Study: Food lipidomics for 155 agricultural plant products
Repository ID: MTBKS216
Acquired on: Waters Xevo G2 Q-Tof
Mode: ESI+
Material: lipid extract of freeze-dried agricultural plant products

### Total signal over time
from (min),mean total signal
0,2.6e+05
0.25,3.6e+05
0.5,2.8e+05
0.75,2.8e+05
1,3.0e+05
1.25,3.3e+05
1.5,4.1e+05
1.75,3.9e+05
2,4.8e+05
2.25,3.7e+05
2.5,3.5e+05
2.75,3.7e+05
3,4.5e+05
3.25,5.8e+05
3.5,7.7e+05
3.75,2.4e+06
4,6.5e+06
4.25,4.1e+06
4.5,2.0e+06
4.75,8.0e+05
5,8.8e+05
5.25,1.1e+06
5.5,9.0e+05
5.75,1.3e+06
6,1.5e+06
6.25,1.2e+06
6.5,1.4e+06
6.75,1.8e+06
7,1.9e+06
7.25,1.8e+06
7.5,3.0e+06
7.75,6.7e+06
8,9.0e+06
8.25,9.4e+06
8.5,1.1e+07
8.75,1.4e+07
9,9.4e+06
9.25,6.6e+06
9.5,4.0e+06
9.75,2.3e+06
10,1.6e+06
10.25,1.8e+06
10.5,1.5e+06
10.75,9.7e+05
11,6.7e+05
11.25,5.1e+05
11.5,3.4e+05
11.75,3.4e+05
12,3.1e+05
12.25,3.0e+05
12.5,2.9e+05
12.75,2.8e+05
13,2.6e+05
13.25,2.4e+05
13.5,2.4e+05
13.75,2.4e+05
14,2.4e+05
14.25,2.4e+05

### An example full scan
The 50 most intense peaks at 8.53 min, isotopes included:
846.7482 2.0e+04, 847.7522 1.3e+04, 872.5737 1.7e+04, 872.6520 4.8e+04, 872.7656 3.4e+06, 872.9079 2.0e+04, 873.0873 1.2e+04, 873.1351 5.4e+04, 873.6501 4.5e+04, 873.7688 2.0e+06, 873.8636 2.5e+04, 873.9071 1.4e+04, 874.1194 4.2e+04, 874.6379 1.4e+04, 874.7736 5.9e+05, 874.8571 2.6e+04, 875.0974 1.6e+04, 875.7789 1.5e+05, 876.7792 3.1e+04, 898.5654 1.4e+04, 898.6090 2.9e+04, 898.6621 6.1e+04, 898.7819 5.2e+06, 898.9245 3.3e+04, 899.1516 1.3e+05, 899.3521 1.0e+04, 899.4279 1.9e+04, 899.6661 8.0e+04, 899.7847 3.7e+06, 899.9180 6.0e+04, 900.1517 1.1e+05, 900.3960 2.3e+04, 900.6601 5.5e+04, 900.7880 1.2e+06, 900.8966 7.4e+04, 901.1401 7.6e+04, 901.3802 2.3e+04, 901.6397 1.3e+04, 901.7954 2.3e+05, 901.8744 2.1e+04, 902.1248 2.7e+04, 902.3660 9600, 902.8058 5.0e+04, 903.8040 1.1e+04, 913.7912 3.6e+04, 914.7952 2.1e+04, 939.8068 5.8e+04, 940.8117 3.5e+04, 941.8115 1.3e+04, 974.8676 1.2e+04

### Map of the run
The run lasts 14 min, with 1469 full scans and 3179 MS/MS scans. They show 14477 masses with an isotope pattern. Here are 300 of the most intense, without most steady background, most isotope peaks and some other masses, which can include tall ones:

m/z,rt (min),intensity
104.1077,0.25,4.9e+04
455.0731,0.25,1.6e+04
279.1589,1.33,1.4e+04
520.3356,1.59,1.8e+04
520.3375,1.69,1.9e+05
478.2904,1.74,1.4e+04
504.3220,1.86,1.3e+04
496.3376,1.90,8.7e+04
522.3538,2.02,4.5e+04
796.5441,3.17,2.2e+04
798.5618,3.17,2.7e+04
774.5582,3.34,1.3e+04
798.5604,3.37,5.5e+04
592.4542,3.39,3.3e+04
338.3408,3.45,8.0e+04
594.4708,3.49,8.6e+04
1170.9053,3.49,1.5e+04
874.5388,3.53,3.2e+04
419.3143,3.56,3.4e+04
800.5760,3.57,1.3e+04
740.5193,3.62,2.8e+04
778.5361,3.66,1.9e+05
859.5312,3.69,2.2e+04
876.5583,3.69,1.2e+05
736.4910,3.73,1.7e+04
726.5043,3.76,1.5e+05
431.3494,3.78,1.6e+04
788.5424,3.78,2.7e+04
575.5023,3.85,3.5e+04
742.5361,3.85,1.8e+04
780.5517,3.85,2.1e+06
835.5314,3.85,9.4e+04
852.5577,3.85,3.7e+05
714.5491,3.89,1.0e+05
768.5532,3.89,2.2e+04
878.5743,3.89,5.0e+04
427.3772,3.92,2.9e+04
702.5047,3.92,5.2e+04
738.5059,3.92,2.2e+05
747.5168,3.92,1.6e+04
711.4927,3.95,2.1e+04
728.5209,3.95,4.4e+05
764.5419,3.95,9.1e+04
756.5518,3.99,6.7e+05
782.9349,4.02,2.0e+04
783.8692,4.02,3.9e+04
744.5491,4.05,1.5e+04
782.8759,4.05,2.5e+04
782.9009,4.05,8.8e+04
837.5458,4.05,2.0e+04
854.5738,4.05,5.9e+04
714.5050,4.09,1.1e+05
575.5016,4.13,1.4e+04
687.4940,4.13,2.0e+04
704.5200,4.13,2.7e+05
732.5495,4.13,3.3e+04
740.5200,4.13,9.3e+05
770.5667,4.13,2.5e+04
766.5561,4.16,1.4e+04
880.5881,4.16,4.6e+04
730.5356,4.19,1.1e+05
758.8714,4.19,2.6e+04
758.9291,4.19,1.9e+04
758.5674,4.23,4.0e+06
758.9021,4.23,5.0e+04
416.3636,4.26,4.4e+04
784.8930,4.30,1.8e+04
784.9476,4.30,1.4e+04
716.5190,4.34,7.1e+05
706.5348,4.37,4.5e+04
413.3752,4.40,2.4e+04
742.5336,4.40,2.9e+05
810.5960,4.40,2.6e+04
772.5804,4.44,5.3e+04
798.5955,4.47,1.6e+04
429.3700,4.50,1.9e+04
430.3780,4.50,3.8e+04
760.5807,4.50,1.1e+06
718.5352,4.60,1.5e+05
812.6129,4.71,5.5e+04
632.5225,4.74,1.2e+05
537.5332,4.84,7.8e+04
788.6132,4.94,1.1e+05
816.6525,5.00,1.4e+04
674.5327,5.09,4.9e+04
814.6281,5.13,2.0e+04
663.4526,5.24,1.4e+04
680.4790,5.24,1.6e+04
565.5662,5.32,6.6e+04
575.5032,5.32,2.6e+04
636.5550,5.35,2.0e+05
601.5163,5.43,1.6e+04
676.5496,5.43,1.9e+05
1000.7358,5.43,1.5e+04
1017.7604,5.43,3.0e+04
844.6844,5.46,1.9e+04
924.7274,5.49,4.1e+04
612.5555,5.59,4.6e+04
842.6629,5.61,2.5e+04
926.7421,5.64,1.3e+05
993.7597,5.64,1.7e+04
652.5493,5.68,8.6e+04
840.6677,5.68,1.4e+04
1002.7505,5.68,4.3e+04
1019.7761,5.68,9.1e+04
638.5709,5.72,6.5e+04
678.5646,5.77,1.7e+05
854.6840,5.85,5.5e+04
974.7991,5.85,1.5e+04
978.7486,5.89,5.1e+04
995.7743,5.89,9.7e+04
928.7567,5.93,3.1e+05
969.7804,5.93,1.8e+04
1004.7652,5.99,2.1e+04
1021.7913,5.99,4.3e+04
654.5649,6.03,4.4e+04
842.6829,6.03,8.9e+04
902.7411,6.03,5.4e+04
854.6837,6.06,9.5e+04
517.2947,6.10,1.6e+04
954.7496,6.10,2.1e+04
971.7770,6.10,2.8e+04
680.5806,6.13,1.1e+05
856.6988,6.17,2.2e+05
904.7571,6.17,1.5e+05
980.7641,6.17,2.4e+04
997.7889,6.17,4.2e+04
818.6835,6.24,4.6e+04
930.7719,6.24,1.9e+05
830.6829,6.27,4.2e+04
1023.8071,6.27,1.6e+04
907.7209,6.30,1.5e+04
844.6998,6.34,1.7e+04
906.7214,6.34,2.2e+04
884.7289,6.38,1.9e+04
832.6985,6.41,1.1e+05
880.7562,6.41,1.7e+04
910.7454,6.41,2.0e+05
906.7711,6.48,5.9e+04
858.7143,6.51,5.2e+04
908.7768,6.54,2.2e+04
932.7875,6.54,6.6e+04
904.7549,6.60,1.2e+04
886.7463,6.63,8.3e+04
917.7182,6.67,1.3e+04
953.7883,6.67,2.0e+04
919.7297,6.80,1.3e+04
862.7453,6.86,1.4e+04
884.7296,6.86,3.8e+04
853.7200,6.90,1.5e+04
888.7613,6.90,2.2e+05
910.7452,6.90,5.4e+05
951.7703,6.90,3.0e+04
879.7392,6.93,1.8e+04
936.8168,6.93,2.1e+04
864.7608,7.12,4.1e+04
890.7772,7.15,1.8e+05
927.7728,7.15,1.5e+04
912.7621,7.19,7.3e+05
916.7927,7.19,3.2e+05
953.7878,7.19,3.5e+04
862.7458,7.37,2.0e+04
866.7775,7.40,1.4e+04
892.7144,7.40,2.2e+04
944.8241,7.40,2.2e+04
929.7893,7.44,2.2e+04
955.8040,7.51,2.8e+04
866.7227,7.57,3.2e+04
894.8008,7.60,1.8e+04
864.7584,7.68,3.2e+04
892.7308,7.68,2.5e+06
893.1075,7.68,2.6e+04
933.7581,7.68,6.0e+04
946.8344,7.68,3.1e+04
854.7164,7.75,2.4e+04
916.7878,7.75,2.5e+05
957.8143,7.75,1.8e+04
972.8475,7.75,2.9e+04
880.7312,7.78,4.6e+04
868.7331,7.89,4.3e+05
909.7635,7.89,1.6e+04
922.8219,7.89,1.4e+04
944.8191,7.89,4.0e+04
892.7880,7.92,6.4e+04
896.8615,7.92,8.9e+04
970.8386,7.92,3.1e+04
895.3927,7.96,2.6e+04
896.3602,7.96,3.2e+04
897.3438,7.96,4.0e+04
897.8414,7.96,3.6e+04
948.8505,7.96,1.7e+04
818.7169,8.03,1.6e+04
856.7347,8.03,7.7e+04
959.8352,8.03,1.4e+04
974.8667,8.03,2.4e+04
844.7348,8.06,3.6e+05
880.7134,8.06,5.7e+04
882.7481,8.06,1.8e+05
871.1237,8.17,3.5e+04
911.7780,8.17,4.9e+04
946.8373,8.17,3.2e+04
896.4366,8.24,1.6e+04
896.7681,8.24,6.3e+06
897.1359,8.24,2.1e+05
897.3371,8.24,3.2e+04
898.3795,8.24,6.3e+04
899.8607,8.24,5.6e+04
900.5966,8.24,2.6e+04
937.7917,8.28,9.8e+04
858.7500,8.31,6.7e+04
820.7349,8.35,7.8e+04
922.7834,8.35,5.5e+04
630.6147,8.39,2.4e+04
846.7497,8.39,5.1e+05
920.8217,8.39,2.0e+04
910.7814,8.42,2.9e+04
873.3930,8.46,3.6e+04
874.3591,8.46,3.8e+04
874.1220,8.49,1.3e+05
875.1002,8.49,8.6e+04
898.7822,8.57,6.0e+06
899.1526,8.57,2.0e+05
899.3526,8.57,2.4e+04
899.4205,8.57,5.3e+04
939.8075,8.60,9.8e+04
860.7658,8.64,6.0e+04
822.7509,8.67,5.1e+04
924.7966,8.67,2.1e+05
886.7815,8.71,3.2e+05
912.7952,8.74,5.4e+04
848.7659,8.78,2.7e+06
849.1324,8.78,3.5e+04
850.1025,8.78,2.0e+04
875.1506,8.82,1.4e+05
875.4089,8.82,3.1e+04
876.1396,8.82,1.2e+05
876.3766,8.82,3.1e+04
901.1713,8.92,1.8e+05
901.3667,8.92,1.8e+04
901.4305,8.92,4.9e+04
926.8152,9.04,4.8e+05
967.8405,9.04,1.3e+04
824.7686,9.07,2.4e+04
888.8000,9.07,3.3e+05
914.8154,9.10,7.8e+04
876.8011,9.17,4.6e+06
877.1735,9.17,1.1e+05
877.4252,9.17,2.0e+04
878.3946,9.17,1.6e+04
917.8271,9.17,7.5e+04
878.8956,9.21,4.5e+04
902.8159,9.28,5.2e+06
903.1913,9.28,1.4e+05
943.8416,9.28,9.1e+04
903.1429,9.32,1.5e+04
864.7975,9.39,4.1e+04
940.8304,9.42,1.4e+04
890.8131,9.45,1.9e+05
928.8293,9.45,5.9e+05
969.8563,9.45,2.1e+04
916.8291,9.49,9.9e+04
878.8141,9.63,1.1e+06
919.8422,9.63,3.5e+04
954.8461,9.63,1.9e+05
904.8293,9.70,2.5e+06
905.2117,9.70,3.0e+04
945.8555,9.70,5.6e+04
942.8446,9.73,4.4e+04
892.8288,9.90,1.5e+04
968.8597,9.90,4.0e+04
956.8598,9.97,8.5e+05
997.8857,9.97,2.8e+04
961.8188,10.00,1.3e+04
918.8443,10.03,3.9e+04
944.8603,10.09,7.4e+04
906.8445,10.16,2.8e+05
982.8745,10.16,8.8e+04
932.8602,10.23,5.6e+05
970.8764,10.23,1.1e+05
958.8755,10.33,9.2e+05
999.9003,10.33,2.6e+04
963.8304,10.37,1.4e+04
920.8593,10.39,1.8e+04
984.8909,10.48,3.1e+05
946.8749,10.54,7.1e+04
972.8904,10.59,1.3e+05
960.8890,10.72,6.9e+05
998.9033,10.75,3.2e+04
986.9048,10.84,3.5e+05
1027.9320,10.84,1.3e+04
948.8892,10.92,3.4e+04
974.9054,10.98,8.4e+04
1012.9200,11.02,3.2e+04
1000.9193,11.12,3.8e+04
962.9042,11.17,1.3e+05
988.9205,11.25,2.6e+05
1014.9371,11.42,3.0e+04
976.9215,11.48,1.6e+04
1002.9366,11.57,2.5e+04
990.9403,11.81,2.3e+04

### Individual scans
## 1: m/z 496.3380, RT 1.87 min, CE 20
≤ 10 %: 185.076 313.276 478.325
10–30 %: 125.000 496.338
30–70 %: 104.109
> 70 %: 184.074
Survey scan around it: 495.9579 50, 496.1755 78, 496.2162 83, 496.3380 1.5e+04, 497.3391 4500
LPC 16:0, C24H50NO7P, [M+H]+ (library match). Branching and the place of the chain on the backbone are not determined. (lysophosphatidylcholine).
Fragment ions:
  m/z 496.338 precursor
  m/z 184.074 C5H15NO4P+
  m/z 125.000 C2H6O4P+

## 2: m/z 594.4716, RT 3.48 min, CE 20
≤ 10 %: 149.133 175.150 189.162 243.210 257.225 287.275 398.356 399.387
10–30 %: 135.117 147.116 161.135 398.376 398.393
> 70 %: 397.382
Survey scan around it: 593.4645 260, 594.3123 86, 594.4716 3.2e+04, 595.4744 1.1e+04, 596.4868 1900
Formula C35H60O6, ion [M+NH4]+. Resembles Daucosterol (CCC(CCC(C)C1CCC2C3CC=C4CC(OC5OC(CO)C(O)C(O)C5O)CCC4(C)C3CCC12C)C(C)C) but not peak for peak; possibly an isomer. Compound class: Lipids and lipid-like molecules / Steroids and steroid derivatives.
Fragment ions:
  m/z 398.393 C29H50+•
  m/z 397.382 C29H49+
  m/z 287.275 C21H35+
  m/z 243.210 C18H27+
  m/z 149.133 C11H17+
  m/z 135.117 C10H15+

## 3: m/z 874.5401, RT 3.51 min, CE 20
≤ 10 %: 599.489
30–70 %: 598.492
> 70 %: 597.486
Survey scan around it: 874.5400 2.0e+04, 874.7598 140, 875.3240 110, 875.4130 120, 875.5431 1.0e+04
PI 36:5, C45H77O13P, [M+NH4]+; phosphatidylinositol by its class-specific fragments. Only the total of carbons and double bonds is known.

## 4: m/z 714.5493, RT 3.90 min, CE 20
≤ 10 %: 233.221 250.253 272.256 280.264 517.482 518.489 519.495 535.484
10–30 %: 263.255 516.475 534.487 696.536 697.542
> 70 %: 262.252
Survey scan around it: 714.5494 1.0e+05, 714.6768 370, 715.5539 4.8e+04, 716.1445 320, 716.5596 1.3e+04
Tentatively the lipid HexCer 34:2;O3 (C40H75NO9, [M+H]+).
Fragment ions:
  m/z 696.536 C40H74NO8+
  m/z 535.484 C38H63O+
  m/z 534.487 C34H64NO3+
  m/z 517.482 C31H65O5+
  m/z 280.264 C18H34NO+
  m/z 262.252 C18H32N+
  m/z 250.253 C17H32N+

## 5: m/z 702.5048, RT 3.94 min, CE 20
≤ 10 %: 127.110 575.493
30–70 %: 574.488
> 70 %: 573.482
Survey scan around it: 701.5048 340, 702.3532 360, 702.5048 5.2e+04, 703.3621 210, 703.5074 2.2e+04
[M+NH4]+ of C38H69O8P; probably CCC=CCC=CCC=CCCCCCCCC(=O)OC(COC(=O)CCCCCCCCCCCCCCC)COP(=O)(O)OC or a near isomer. Class: Glycerophospholipids.

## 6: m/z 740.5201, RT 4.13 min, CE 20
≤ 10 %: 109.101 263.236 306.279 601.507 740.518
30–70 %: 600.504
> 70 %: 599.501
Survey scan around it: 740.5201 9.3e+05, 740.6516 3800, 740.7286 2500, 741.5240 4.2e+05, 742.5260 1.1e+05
[M+H]+ of PE 36:4, C41H74NO8P (rule-based lipid annotation).
Fragment ions:
  m/z 740.518 precursor
  m/z 599.501 C39H67O4+

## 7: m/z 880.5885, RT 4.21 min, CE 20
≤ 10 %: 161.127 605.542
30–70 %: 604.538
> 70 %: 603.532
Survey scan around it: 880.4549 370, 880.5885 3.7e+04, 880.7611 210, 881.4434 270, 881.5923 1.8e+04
PI 36:2, C45H83O13P, [M+NH4]+; phosphatidylinositol by its class-specific fragments.
Fragment ions:
  m/z 603.532 C39H71O4+

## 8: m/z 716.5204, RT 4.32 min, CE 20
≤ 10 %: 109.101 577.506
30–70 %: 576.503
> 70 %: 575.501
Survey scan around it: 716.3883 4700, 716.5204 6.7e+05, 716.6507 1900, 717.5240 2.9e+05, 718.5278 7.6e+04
[M+H]+ of PE 34:2, C39H74NO8P (rule-based lipid annotation).
Fragment ions:
  m/z 575.501 C37H67O4+

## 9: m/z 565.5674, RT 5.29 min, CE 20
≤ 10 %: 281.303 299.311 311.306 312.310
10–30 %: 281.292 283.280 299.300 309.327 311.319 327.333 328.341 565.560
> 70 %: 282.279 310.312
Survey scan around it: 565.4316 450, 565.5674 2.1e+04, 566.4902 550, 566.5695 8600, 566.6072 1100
[M+H]+ of C36H72N2O2; probably N-[2-(hexadecanoylamino)ethyl]octadecanamide, CCCCCCCCCCCCCCCCCC(=O)NCCNC(=O)CCCCCCCCCCCCCCC or a near isomer. Class: Fatty Acyls. This scan alone may not settle the call.
Fragment ions:
  m/z 565.560 precursor
  m/z 311.306 C19H39N2O+
  m/z 310.312 C20H40NO+
  m/z 309.327 C20H41N2+
  m/z 282.279 C18H36NO+

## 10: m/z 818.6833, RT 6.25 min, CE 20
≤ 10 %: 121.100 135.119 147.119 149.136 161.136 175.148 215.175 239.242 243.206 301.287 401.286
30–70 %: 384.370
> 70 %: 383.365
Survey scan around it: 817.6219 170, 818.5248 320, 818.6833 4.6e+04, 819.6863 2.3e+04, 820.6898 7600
[M+NH4]+, C50H88O7, CCCCCCCCCCCCCCCC(=O)OCC1OC(OC2CCC3(C)C(=CCC4C3CCC3(C)C(C(C)CCC(C)C(C)C)CCC43)C2)C(O)C(O)C1O, Glucopyranoside, (3beta,24R)-ergost-5-en-3-yl, 6-hexadecanoate [level 2] Branching and double-bond position are not determined by this spectrum. Belongs to Lipids and lipid-like molecules > Steroids and steroid derivatives.
Fragment ions:
  m/z 401.286 C29H37O+
  m/z 383.365 C28H47+
  m/z 175.148 C13H19+

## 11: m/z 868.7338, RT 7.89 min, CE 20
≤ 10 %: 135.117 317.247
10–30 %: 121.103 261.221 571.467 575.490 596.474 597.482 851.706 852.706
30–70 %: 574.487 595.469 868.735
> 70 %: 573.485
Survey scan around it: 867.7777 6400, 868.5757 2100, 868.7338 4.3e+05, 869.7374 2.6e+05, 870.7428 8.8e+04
triacylglycerol; TG 52:6; C55H94O6; [M+NH4]+. Sum composition; the individual chains are not resolved.
Fragment ions:
  m/z 868.735 precursor
  m/z 852.706 C54H94NO6+
  m/z 595.469 C39H63O4+
  m/z 573.485 C37H65O4+
  m/z 317.247 C21H33O2+
  m/z 261.221 C18H29O+
  m/z 135.117 C10H15+

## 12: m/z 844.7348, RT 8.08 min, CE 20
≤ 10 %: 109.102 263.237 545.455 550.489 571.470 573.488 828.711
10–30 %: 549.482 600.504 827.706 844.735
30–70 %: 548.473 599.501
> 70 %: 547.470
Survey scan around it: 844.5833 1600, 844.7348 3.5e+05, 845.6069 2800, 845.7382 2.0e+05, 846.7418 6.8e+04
Lipid: TG 50:4 (C53H94O6, [M+NH4]+). Sum composition; the individual chains are not resolved.
Fragment ions:
  m/z 844.735 precursor
  m/z 828.711 C52H94NO6+
  m/z 599.501 C39H67O4+
  m/z 573.488 C37H65O4+
  m/z 571.470 C37H63O4+
  m/z 547.470 C35H63O4+
  m/z 545.455 C35H61O4+
  m/z 263.237 C18H31O+
  m/z 109.102 C8H13+

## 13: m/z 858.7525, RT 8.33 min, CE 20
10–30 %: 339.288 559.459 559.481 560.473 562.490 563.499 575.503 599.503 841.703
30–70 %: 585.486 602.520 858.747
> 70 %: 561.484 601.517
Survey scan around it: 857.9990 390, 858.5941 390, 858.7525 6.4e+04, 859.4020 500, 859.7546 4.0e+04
triacylglycerol; TG 51:4; C54H96O6; [M+NH4]+.
Fragment ions:
  m/z 858.747 precursor
  m/z 601.517 C39H69O4+
  m/z 599.503 C39H67O4+
  m/z 585.486 C38H65O4+
  m/z 575.503 C37H67O4+
  m/z 559.459 C35H61NO4+•
  m/z 339.288 C21H39O3+

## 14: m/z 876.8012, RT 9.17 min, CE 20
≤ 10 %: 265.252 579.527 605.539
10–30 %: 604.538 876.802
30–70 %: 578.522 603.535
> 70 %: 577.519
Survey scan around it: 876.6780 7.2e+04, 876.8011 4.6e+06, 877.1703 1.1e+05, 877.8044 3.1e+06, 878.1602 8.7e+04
Level 3: TG 52:2 | C55H102O6 | [M+NH4]+. Only the total of carbons and double bonds is known.
Fragment ions:
  m/z 876.802 precursor
  m/z 603.535 C39H71O4+
  m/z 577.519 C37H69O4+
  m/z 265.252 C18H33O+

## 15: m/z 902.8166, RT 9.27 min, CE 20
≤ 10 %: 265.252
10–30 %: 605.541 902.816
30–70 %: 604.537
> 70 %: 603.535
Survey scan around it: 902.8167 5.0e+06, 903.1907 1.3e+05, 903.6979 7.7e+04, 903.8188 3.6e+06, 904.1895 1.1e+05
[M+NH4]+ of TG 54:3, C57H104O6 (rule-based lipid annotation).
Fragment ions:
  m/z 902.816 precursor
  m/z 603.535 C39H71O4+
  m/z 265.252 C18H33O+

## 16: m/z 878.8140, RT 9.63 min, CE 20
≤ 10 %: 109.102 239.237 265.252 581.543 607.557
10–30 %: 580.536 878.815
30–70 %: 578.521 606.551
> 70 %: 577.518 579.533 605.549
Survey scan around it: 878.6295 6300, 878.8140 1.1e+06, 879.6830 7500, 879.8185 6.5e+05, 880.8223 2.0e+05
[M+NH4]+ of TG 52:1, C55H104O6 (rule-based lipid annotation). Sum composition; the individual chains are not resolved.
Fragment ions:
  m/z 878.815 precursor
  m/z 605.549 C39H73O4+
  m/z 579.533 C37H71O4+
  m/z 577.518 C37H69O4+
  m/z 265.252 C18H33O+
  m/z 239.237 C16H31O+

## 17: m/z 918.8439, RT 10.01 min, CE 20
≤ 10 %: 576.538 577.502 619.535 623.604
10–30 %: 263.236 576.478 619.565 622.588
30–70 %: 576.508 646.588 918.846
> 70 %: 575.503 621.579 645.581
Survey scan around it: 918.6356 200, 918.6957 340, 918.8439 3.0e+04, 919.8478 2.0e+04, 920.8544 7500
Lipid: TG 55:2 (C58H108O6, [M+NH4]+).
Fragment ions:
  m/z 918.846 precursor
  m/z 646.588 C42H78O4+•
  m/z 645.581 C42H77O4+
  m/z 621.579 C40H77O4+
  m/z 619.565 C40H75O4+
  m/z 576.538 C37H70NO3+
  m/z 576.478 C36H64O5+•
  m/z 575.503 C37H67O4+
  m/z 263.236 C18H31O+

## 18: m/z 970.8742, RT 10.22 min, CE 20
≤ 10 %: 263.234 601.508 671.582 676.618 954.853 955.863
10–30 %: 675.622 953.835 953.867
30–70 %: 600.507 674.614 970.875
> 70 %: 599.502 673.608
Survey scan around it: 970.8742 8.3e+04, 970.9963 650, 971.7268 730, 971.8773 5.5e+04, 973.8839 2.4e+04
Level 3: TG 59:4 | C62H112O6 | [M+NH4]+.
Fragment ions:
  m/z 970.875 precursor
  m/z 954.853 C61H112NO6+
  m/z 599.502 C39H67O4+

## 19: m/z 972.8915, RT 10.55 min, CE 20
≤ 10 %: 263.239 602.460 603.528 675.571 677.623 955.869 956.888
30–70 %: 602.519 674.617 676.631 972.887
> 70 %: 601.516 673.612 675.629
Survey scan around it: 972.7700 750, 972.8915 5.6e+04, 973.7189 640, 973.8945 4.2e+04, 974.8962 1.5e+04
Lipid: TG 59:3 (C62H114O6, [M+NH4]+).
Fragment ions:
  m/z 972.887 precursor
  m/z 955.869 C62H115O6+
  m/z 675.629 C44H83O4+
  m/z 673.612 C44H81O4+
  m/z 601.516 C39H69O4+

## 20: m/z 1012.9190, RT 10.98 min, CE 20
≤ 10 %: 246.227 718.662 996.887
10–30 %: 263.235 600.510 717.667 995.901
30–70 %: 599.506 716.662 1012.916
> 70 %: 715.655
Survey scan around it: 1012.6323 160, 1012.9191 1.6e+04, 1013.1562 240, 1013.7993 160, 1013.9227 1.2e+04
Lipid: TG 62:4 (C65H118O6, [M+NH4]+). Only the total of carbons and double bonds is known.
Fragment ions:
  m/z 1012.916 precursor
  m/z 995.901 C65H119O6+
  m/z 600.510 C39H68O4+•
  m/z 599.506 C39H67O4+
  m/z 263.235 C18H31O+

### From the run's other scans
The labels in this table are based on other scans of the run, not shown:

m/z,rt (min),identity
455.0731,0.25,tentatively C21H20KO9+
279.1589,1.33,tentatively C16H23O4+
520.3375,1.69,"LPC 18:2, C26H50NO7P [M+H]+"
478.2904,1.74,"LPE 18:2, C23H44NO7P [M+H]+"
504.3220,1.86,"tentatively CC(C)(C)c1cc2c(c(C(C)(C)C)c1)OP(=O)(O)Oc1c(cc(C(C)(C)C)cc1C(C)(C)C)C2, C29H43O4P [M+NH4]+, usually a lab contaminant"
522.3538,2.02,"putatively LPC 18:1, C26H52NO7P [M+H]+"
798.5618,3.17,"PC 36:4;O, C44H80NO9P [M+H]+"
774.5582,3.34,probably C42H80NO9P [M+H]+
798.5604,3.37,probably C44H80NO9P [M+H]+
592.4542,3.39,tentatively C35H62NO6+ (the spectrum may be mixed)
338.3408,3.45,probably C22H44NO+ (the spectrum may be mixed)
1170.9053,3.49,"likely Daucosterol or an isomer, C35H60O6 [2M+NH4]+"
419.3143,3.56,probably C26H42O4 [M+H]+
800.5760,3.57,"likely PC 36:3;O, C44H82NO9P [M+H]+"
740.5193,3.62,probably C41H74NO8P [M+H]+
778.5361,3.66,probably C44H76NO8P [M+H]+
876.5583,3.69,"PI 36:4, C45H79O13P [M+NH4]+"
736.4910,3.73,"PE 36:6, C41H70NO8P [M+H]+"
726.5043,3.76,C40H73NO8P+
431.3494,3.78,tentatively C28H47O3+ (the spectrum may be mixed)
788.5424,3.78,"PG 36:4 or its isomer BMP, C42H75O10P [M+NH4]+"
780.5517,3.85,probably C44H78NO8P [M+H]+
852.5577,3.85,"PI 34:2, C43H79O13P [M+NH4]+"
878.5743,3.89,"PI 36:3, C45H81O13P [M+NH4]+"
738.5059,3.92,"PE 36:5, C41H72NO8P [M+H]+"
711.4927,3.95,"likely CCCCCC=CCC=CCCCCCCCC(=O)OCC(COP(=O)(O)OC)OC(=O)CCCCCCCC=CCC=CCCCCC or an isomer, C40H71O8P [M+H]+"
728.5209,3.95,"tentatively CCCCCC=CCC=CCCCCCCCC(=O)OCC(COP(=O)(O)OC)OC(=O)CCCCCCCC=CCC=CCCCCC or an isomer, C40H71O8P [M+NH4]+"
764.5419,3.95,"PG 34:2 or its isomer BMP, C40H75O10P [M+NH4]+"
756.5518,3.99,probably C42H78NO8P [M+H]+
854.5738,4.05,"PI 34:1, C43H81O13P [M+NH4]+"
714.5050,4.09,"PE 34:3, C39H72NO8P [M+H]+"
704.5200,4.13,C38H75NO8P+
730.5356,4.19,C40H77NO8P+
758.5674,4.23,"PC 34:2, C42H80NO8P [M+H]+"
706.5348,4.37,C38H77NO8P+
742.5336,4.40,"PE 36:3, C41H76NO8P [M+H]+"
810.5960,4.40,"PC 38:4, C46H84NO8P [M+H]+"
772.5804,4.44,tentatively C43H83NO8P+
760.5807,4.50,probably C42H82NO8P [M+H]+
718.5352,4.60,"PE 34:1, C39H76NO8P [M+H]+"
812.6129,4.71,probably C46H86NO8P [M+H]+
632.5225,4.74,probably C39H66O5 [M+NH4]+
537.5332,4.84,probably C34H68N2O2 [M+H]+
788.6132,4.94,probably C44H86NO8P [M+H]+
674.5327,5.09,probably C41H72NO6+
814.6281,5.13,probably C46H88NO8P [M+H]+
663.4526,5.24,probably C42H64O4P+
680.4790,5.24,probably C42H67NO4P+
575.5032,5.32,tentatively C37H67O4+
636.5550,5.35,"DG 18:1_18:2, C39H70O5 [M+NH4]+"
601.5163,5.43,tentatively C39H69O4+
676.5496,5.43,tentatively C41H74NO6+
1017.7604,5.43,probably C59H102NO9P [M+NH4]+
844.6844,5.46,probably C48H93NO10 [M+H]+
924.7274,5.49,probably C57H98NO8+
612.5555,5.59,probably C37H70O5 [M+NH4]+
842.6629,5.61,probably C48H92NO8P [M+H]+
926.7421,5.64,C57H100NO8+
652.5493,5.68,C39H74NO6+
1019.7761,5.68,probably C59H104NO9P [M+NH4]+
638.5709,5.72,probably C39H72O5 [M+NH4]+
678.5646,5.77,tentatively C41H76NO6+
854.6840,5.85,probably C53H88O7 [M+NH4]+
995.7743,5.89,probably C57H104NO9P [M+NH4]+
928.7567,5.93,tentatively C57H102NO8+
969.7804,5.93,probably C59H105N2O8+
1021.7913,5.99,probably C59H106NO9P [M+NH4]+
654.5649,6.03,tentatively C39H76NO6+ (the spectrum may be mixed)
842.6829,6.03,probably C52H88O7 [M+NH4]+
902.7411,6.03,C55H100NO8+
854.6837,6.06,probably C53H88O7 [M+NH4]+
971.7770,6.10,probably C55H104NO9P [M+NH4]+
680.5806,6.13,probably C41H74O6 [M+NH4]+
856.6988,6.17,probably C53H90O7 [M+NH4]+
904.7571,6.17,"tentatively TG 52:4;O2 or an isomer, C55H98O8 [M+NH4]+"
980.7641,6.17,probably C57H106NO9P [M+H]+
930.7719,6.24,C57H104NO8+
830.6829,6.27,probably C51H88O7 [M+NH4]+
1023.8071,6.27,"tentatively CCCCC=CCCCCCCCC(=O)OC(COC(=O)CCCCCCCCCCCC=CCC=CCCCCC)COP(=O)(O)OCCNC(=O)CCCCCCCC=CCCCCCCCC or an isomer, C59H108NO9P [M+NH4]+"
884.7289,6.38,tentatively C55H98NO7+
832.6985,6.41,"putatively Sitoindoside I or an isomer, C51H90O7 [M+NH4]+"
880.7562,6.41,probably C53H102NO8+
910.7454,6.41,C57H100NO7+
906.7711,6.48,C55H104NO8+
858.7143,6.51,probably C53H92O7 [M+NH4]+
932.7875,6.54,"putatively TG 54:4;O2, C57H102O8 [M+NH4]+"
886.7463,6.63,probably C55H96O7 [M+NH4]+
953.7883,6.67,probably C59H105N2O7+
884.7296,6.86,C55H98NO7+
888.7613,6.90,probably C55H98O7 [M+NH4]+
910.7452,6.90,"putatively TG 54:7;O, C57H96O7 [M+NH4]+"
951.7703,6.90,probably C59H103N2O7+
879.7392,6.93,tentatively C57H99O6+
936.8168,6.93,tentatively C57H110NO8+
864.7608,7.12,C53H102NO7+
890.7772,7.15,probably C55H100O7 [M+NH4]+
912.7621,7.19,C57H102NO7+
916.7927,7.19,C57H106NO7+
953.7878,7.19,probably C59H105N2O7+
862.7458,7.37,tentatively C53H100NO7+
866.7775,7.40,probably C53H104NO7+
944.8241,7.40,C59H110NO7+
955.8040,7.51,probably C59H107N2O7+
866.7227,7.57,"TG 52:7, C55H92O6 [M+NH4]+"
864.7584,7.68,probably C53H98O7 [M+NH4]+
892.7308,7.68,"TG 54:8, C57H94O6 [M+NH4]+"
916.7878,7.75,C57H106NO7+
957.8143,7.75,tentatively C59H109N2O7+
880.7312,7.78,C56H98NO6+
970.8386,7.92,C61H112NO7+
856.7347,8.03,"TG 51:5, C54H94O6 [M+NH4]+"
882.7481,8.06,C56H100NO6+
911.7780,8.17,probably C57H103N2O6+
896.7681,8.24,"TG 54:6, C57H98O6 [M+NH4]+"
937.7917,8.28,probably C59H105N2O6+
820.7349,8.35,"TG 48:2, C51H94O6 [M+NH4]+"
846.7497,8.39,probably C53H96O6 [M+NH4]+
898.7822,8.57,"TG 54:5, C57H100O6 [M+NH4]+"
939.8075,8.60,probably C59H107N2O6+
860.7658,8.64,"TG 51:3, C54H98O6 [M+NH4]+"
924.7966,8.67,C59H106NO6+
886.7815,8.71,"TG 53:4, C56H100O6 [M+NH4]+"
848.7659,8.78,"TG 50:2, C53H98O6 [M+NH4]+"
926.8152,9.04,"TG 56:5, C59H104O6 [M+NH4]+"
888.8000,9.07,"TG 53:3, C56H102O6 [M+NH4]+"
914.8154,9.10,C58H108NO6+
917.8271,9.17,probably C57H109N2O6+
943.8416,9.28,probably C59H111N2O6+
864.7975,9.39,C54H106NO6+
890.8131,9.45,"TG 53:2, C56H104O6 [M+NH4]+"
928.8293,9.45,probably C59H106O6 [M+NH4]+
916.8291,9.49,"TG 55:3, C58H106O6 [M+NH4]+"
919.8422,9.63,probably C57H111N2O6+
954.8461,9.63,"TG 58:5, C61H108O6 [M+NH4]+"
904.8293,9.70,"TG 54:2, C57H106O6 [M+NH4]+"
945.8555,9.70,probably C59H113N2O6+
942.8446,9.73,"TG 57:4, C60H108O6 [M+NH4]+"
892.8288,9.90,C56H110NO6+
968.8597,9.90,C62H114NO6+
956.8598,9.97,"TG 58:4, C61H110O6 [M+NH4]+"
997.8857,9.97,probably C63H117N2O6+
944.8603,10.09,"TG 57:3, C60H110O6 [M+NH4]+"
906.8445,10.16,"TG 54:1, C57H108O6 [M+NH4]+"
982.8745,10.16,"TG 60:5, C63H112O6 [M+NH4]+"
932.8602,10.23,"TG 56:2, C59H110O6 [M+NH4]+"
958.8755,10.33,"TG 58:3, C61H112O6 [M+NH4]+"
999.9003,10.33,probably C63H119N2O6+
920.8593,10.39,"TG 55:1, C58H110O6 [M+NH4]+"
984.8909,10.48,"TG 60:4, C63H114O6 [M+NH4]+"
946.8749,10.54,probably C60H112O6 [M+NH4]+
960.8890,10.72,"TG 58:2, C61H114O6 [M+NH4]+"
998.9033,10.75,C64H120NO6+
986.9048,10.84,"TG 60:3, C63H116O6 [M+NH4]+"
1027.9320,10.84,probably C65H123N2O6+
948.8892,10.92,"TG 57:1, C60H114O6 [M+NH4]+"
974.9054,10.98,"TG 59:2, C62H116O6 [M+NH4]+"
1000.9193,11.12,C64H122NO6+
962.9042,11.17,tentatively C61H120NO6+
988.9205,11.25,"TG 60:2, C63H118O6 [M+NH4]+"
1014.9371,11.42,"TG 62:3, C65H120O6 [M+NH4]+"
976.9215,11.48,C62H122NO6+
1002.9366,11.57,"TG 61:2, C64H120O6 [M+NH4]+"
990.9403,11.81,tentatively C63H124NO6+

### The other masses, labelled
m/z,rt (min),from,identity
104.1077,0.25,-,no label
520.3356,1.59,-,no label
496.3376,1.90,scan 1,"putatively LPC 16:0, C24H50NO7P [M+H]+"
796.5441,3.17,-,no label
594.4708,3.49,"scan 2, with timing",probably [M+NH4]+ of the molecule that gives 1170.9053 (likely Daucosterol or an isomer)
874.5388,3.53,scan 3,"PI 36:5, C45H77O13P [M+NH4]+"
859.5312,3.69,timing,probably [M+H]+ of the molecule that gives 876.5583 (PI 36:4)
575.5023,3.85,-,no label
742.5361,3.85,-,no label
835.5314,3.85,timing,probably [M+H]+ of the molecule that gives 852.5577 (PI 34:2)
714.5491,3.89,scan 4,"tentatively HexCer 34:2;O3, C40H75NO9 [M+H]+"
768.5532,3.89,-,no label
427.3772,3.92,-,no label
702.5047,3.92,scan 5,"likely CCC=CCC=CCC=CCCCCCCCC(=O)OC(COC(=O)CCCCCCCCCCCCCCC)COP(=O)(O)OC or an isomer, C38H69O8P [M+NH4]+"
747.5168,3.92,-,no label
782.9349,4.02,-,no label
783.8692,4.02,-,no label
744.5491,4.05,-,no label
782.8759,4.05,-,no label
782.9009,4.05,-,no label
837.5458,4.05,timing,probably [M+H]+ of the molecule that gives 854.5738 (PI 34:1)
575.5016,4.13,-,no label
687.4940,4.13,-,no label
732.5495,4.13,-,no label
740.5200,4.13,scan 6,"PE 36:4, C41H74NO8P [M+H]+"
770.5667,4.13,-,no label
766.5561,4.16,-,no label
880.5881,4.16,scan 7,"PI 36:2, C45H83O13P [M+NH4]+"
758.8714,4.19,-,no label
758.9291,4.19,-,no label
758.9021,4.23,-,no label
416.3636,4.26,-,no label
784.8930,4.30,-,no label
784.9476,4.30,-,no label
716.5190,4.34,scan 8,"PE 34:2, C39H74NO8P [M+H]+"
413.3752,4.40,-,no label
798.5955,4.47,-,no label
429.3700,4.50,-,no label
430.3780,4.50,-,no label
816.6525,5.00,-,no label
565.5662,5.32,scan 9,"likely N-[2-(hexadecanoylamino)ethyl]octadecanamide or an isomer, C36H72N2O2 [M+H]+, usually a lab contaminant"
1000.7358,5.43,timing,probably [M+H]+ of the molecule that gives 1017.7604 (C59H102NO9P)
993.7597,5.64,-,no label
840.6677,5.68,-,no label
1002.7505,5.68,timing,probably [M+H]+ of the molecule that gives 1019.7761 (C59H104NO9P)
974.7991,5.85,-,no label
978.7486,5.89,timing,probably [M+H]+ of the molecule that gives 995.7743 (C57H104NO9P)
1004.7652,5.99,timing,probably [M+H]+ of the molecule that gives 1021.7913 (C59H106NO9P)
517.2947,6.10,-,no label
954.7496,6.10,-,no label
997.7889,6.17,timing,probably [M+NH4]+ of the molecule that gives 980.7641 (C57H106NO9P)
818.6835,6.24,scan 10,"putatively Glucopyranoside, (3beta,24R)-ergost-5-en-3-yl, 6-hexadecanoate or an isomer, C50H88O7 [M+NH4]+"
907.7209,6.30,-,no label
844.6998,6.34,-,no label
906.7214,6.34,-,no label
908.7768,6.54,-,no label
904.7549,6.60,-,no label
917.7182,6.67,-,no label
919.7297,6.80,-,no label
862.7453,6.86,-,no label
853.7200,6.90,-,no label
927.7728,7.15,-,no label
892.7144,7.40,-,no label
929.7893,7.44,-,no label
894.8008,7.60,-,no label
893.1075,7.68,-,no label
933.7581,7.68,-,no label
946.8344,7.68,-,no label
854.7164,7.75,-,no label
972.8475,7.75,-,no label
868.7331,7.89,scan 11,"TG 52:6, C55H94O6 [M+NH4]+"
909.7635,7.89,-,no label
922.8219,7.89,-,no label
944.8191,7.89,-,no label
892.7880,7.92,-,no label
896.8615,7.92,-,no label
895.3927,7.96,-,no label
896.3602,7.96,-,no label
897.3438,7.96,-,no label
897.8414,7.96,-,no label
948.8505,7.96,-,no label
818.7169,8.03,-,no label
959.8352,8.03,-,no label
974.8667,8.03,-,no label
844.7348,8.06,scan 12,"TG 50:4, C53H94O6 [M+NH4]+"
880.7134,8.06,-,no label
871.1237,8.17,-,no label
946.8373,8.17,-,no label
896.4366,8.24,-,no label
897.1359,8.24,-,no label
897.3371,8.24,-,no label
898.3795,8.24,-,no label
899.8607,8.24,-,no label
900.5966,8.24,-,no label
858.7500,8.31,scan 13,"TG 51:4, C54H96O6 [M+NH4]+"
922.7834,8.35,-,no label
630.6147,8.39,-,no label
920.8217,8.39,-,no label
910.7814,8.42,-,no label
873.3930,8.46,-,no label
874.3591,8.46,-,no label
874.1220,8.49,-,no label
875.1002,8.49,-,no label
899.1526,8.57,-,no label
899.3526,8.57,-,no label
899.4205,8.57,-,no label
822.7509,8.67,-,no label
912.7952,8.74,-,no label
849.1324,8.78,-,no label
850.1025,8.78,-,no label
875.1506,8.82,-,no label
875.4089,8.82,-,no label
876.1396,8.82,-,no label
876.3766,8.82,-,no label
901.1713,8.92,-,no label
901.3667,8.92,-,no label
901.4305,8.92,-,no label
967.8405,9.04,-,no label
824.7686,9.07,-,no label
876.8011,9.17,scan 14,"TG 52:2, C55H102O6 [M+NH4]+"
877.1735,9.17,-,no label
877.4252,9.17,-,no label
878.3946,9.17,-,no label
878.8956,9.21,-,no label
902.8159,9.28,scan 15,"TG 54:3, C57H104O6 [M+NH4]+"
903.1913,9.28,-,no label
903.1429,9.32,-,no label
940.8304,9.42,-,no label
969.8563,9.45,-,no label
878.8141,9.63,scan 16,"TG 52:1, C55H104O6 [M+NH4]+"
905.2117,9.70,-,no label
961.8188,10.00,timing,probably [M+Na]+ of the molecule that gives 956.8598 (TG 58:4)
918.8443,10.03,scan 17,"TG 55:2, C58H108O6 [M+NH4]+"
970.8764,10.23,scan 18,"TG 59:4, C62H112O6 [M+NH4]+"
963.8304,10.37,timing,probably [M+Na]+ of the molecule that gives 958.8755 (TG 58:3)
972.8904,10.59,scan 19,"TG 59:3, C62H114O6 [M+NH4]+"
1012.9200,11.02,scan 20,"TG 62:4, C65H118O6 [M+NH4]+"

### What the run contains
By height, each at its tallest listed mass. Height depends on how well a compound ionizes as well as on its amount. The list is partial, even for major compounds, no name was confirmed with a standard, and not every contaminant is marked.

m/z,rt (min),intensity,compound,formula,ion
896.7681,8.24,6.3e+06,TG 54:6,C57H98O6,[M+NH4]+
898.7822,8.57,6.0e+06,TG 54:5,C57H100O6,[M+NH4]+
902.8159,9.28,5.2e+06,TG 54:3,C57H104O6,[M+NH4]+
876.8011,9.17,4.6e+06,TG 52:2,C55H102O6,[M+NH4]+
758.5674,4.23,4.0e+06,PC 34:2,C42H80NO8P,[M+H]+
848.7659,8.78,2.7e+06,TG 50:2,C53H98O6,[M+NH4]+
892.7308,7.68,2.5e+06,TG 54:8,C57H94O6,[M+NH4]+
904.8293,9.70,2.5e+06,TG 54:2,C57H106O6,[M+NH4]+
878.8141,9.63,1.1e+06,TG 52:1,C55H104O6,[M+NH4]+
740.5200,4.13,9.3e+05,PE 36:4,C41H74NO8P,[M+H]+
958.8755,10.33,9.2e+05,TG 58:3,C61H112O6,[M+NH4]+
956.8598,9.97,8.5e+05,TG 58:4,C61H110O6,[M+NH4]+
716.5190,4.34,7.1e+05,PE 34:2,C39H74NO8P,[M+H]+
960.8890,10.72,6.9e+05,TG 58:2,C61H114O6,[M+NH4]+
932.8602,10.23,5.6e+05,TG 56:2,C59H110O6,[M+NH4]+
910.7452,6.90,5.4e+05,putatively TG 54:7;O,C57H96O7,[M+NH4]+
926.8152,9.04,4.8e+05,TG 56:5,C59H104O6,[M+NH4]+
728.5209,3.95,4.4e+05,tentatively CCCCCC=CCC=CCCCCCCCC(=O)OCC(COP(=O)(O)OC)OC(=O)CCCCCCCC=CCC=CCCCCC or an isomer,C40H71O8P,[M+NH4]+
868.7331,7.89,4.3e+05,TG 52:6,C55H94O6,[M+NH4]+
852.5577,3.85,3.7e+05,PI 34:2,C43H79O13P,[M+NH4]+
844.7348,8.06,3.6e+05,TG 50:4,C53H94O6,[M+NH4]+
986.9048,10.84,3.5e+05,TG 60:3,C63H116O6,[M+NH4]+
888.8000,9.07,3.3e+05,TG 53:3,C56H102O6,[M+NH4]+
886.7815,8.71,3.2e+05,TG 53:4,C56H100O6,[M+NH4]+
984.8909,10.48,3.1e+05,TG 60:4,C63H114O6,[M+NH4]+
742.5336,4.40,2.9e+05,PE 36:3,C41H76NO8P,[M+H]+
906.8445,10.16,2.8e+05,TG 54:1,C57H108O6,[M+NH4]+
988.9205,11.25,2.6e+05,TG 60:2,C63H118O6,[M+NH4]+
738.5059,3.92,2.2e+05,PE 36:5,C41H72NO8P,[M+H]+
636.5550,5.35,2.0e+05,DG 18:1_18:2,C39H70O5,[M+NH4]+
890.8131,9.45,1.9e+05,TG 53:2,C56H104O6,[M+NH4]+
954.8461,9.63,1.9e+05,TG 58:5,C61H108O6,[M+NH4]+
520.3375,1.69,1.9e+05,LPC 18:2,C26H50NO7P,[M+H]+
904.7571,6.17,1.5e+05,tentatively TG 52:4;O2 or an isomer,C55H98O8,[M+NH4]+
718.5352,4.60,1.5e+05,PE 34:1,C39H76NO8P,[M+H]+
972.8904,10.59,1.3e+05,TG 59:3,C62H114O6,[M+NH4]+
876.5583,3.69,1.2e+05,PI 36:4,C45H79O13P,[M+NH4]+
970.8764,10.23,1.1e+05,TG 59:4,C62H112O6,[M+NH4]+
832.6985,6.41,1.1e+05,putatively Sitoindoside I or an isomer,C51H90O7,[M+NH4]+
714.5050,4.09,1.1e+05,PE 34:3,C39H72NO8P,[M+H]+
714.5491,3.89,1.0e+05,tentatively HexCer 34:2;O3,C40H75NO9,[M+H]+
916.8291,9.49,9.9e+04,TG 55:3,C58H106O6,[M+NH4]+
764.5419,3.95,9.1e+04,PG 34:2 or its isomer BMP,C40H75O10P,[M+NH4]+
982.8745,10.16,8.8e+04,TG 60:5,C63H112O6,[M+NH4]+
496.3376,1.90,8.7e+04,putatively LPC 16:0,C24H50NO7P,[M+H]+
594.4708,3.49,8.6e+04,likely Daucosterol or an isomer,C35H60O6,probably [M+NH4]+
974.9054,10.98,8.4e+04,TG 59:2,C62H116O6,[M+NH4]+
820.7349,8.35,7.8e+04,TG 48:2,C51H94O6,[M+NH4]+
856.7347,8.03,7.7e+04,TG 51:5,C54H94O6,[M+NH4]+
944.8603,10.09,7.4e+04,TG 57:3,C60H110O6,[M+NH4]+
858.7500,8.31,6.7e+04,TG 51:4,C54H96O6,[M+NH4]+
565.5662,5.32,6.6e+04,"likely N-[2-(hexadecanoylamino)ethyl]octadecanamide or an isomer, usually a lab contaminant",C36H72N2O2,[M+H]+
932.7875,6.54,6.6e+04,putatively TG 54:4;O2,C57H102O8,[M+NH4]+
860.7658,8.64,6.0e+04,TG 51:3,C54H98O6,[M+NH4]+
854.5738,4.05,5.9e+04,PI 34:1,C43H81O13P,[M+NH4]+
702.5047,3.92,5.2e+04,likely CCC=CCC=CCC=CCCCCCCCC(=O)OC(COC(=O)CCCCCCCCCCCCCCC)COP(=O)(O)OC or an isomer,C38H69O8P,[M+NH4]+
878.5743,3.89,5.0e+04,PI 36:3,C45H81O13P,[M+NH4]+
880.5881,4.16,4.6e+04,PI 36:2,C45H83O13P,[M+NH4]+
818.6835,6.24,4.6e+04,"putatively Glucopyranoside, (3beta,24R)-ergost-5-en-3-yl, 6-hexadecanoate or an isomer",C50H88O7,[M+NH4]+
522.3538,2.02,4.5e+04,putatively LPC 18:1,C26H52NO7P,[M+H]+
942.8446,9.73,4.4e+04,TG 57:4,C60H108O6,[M+NH4]+
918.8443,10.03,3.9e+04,TG 55:2,C58H108O6,[M+NH4]+
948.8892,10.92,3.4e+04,TG 57:1,C60H114O6,[M+NH4]+
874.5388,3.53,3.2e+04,PI 36:5,C45H77O13P,[M+NH4]+
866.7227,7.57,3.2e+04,TG 52:7,C55H92O6,[M+NH4]+
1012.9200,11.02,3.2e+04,TG 62:4,C65H118O6,[M+NH4]+
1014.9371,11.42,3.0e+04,TG 62:3,C65H120O6,[M+NH4]+
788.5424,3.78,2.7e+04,PG 36:4 or its isomer BMP,C42H75O10P,[M+NH4]+
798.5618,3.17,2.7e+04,PC 36:4;O,C44H80NO9P,[M+H]+
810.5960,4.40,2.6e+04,PC 38:4,C46H84NO8P,[M+H]+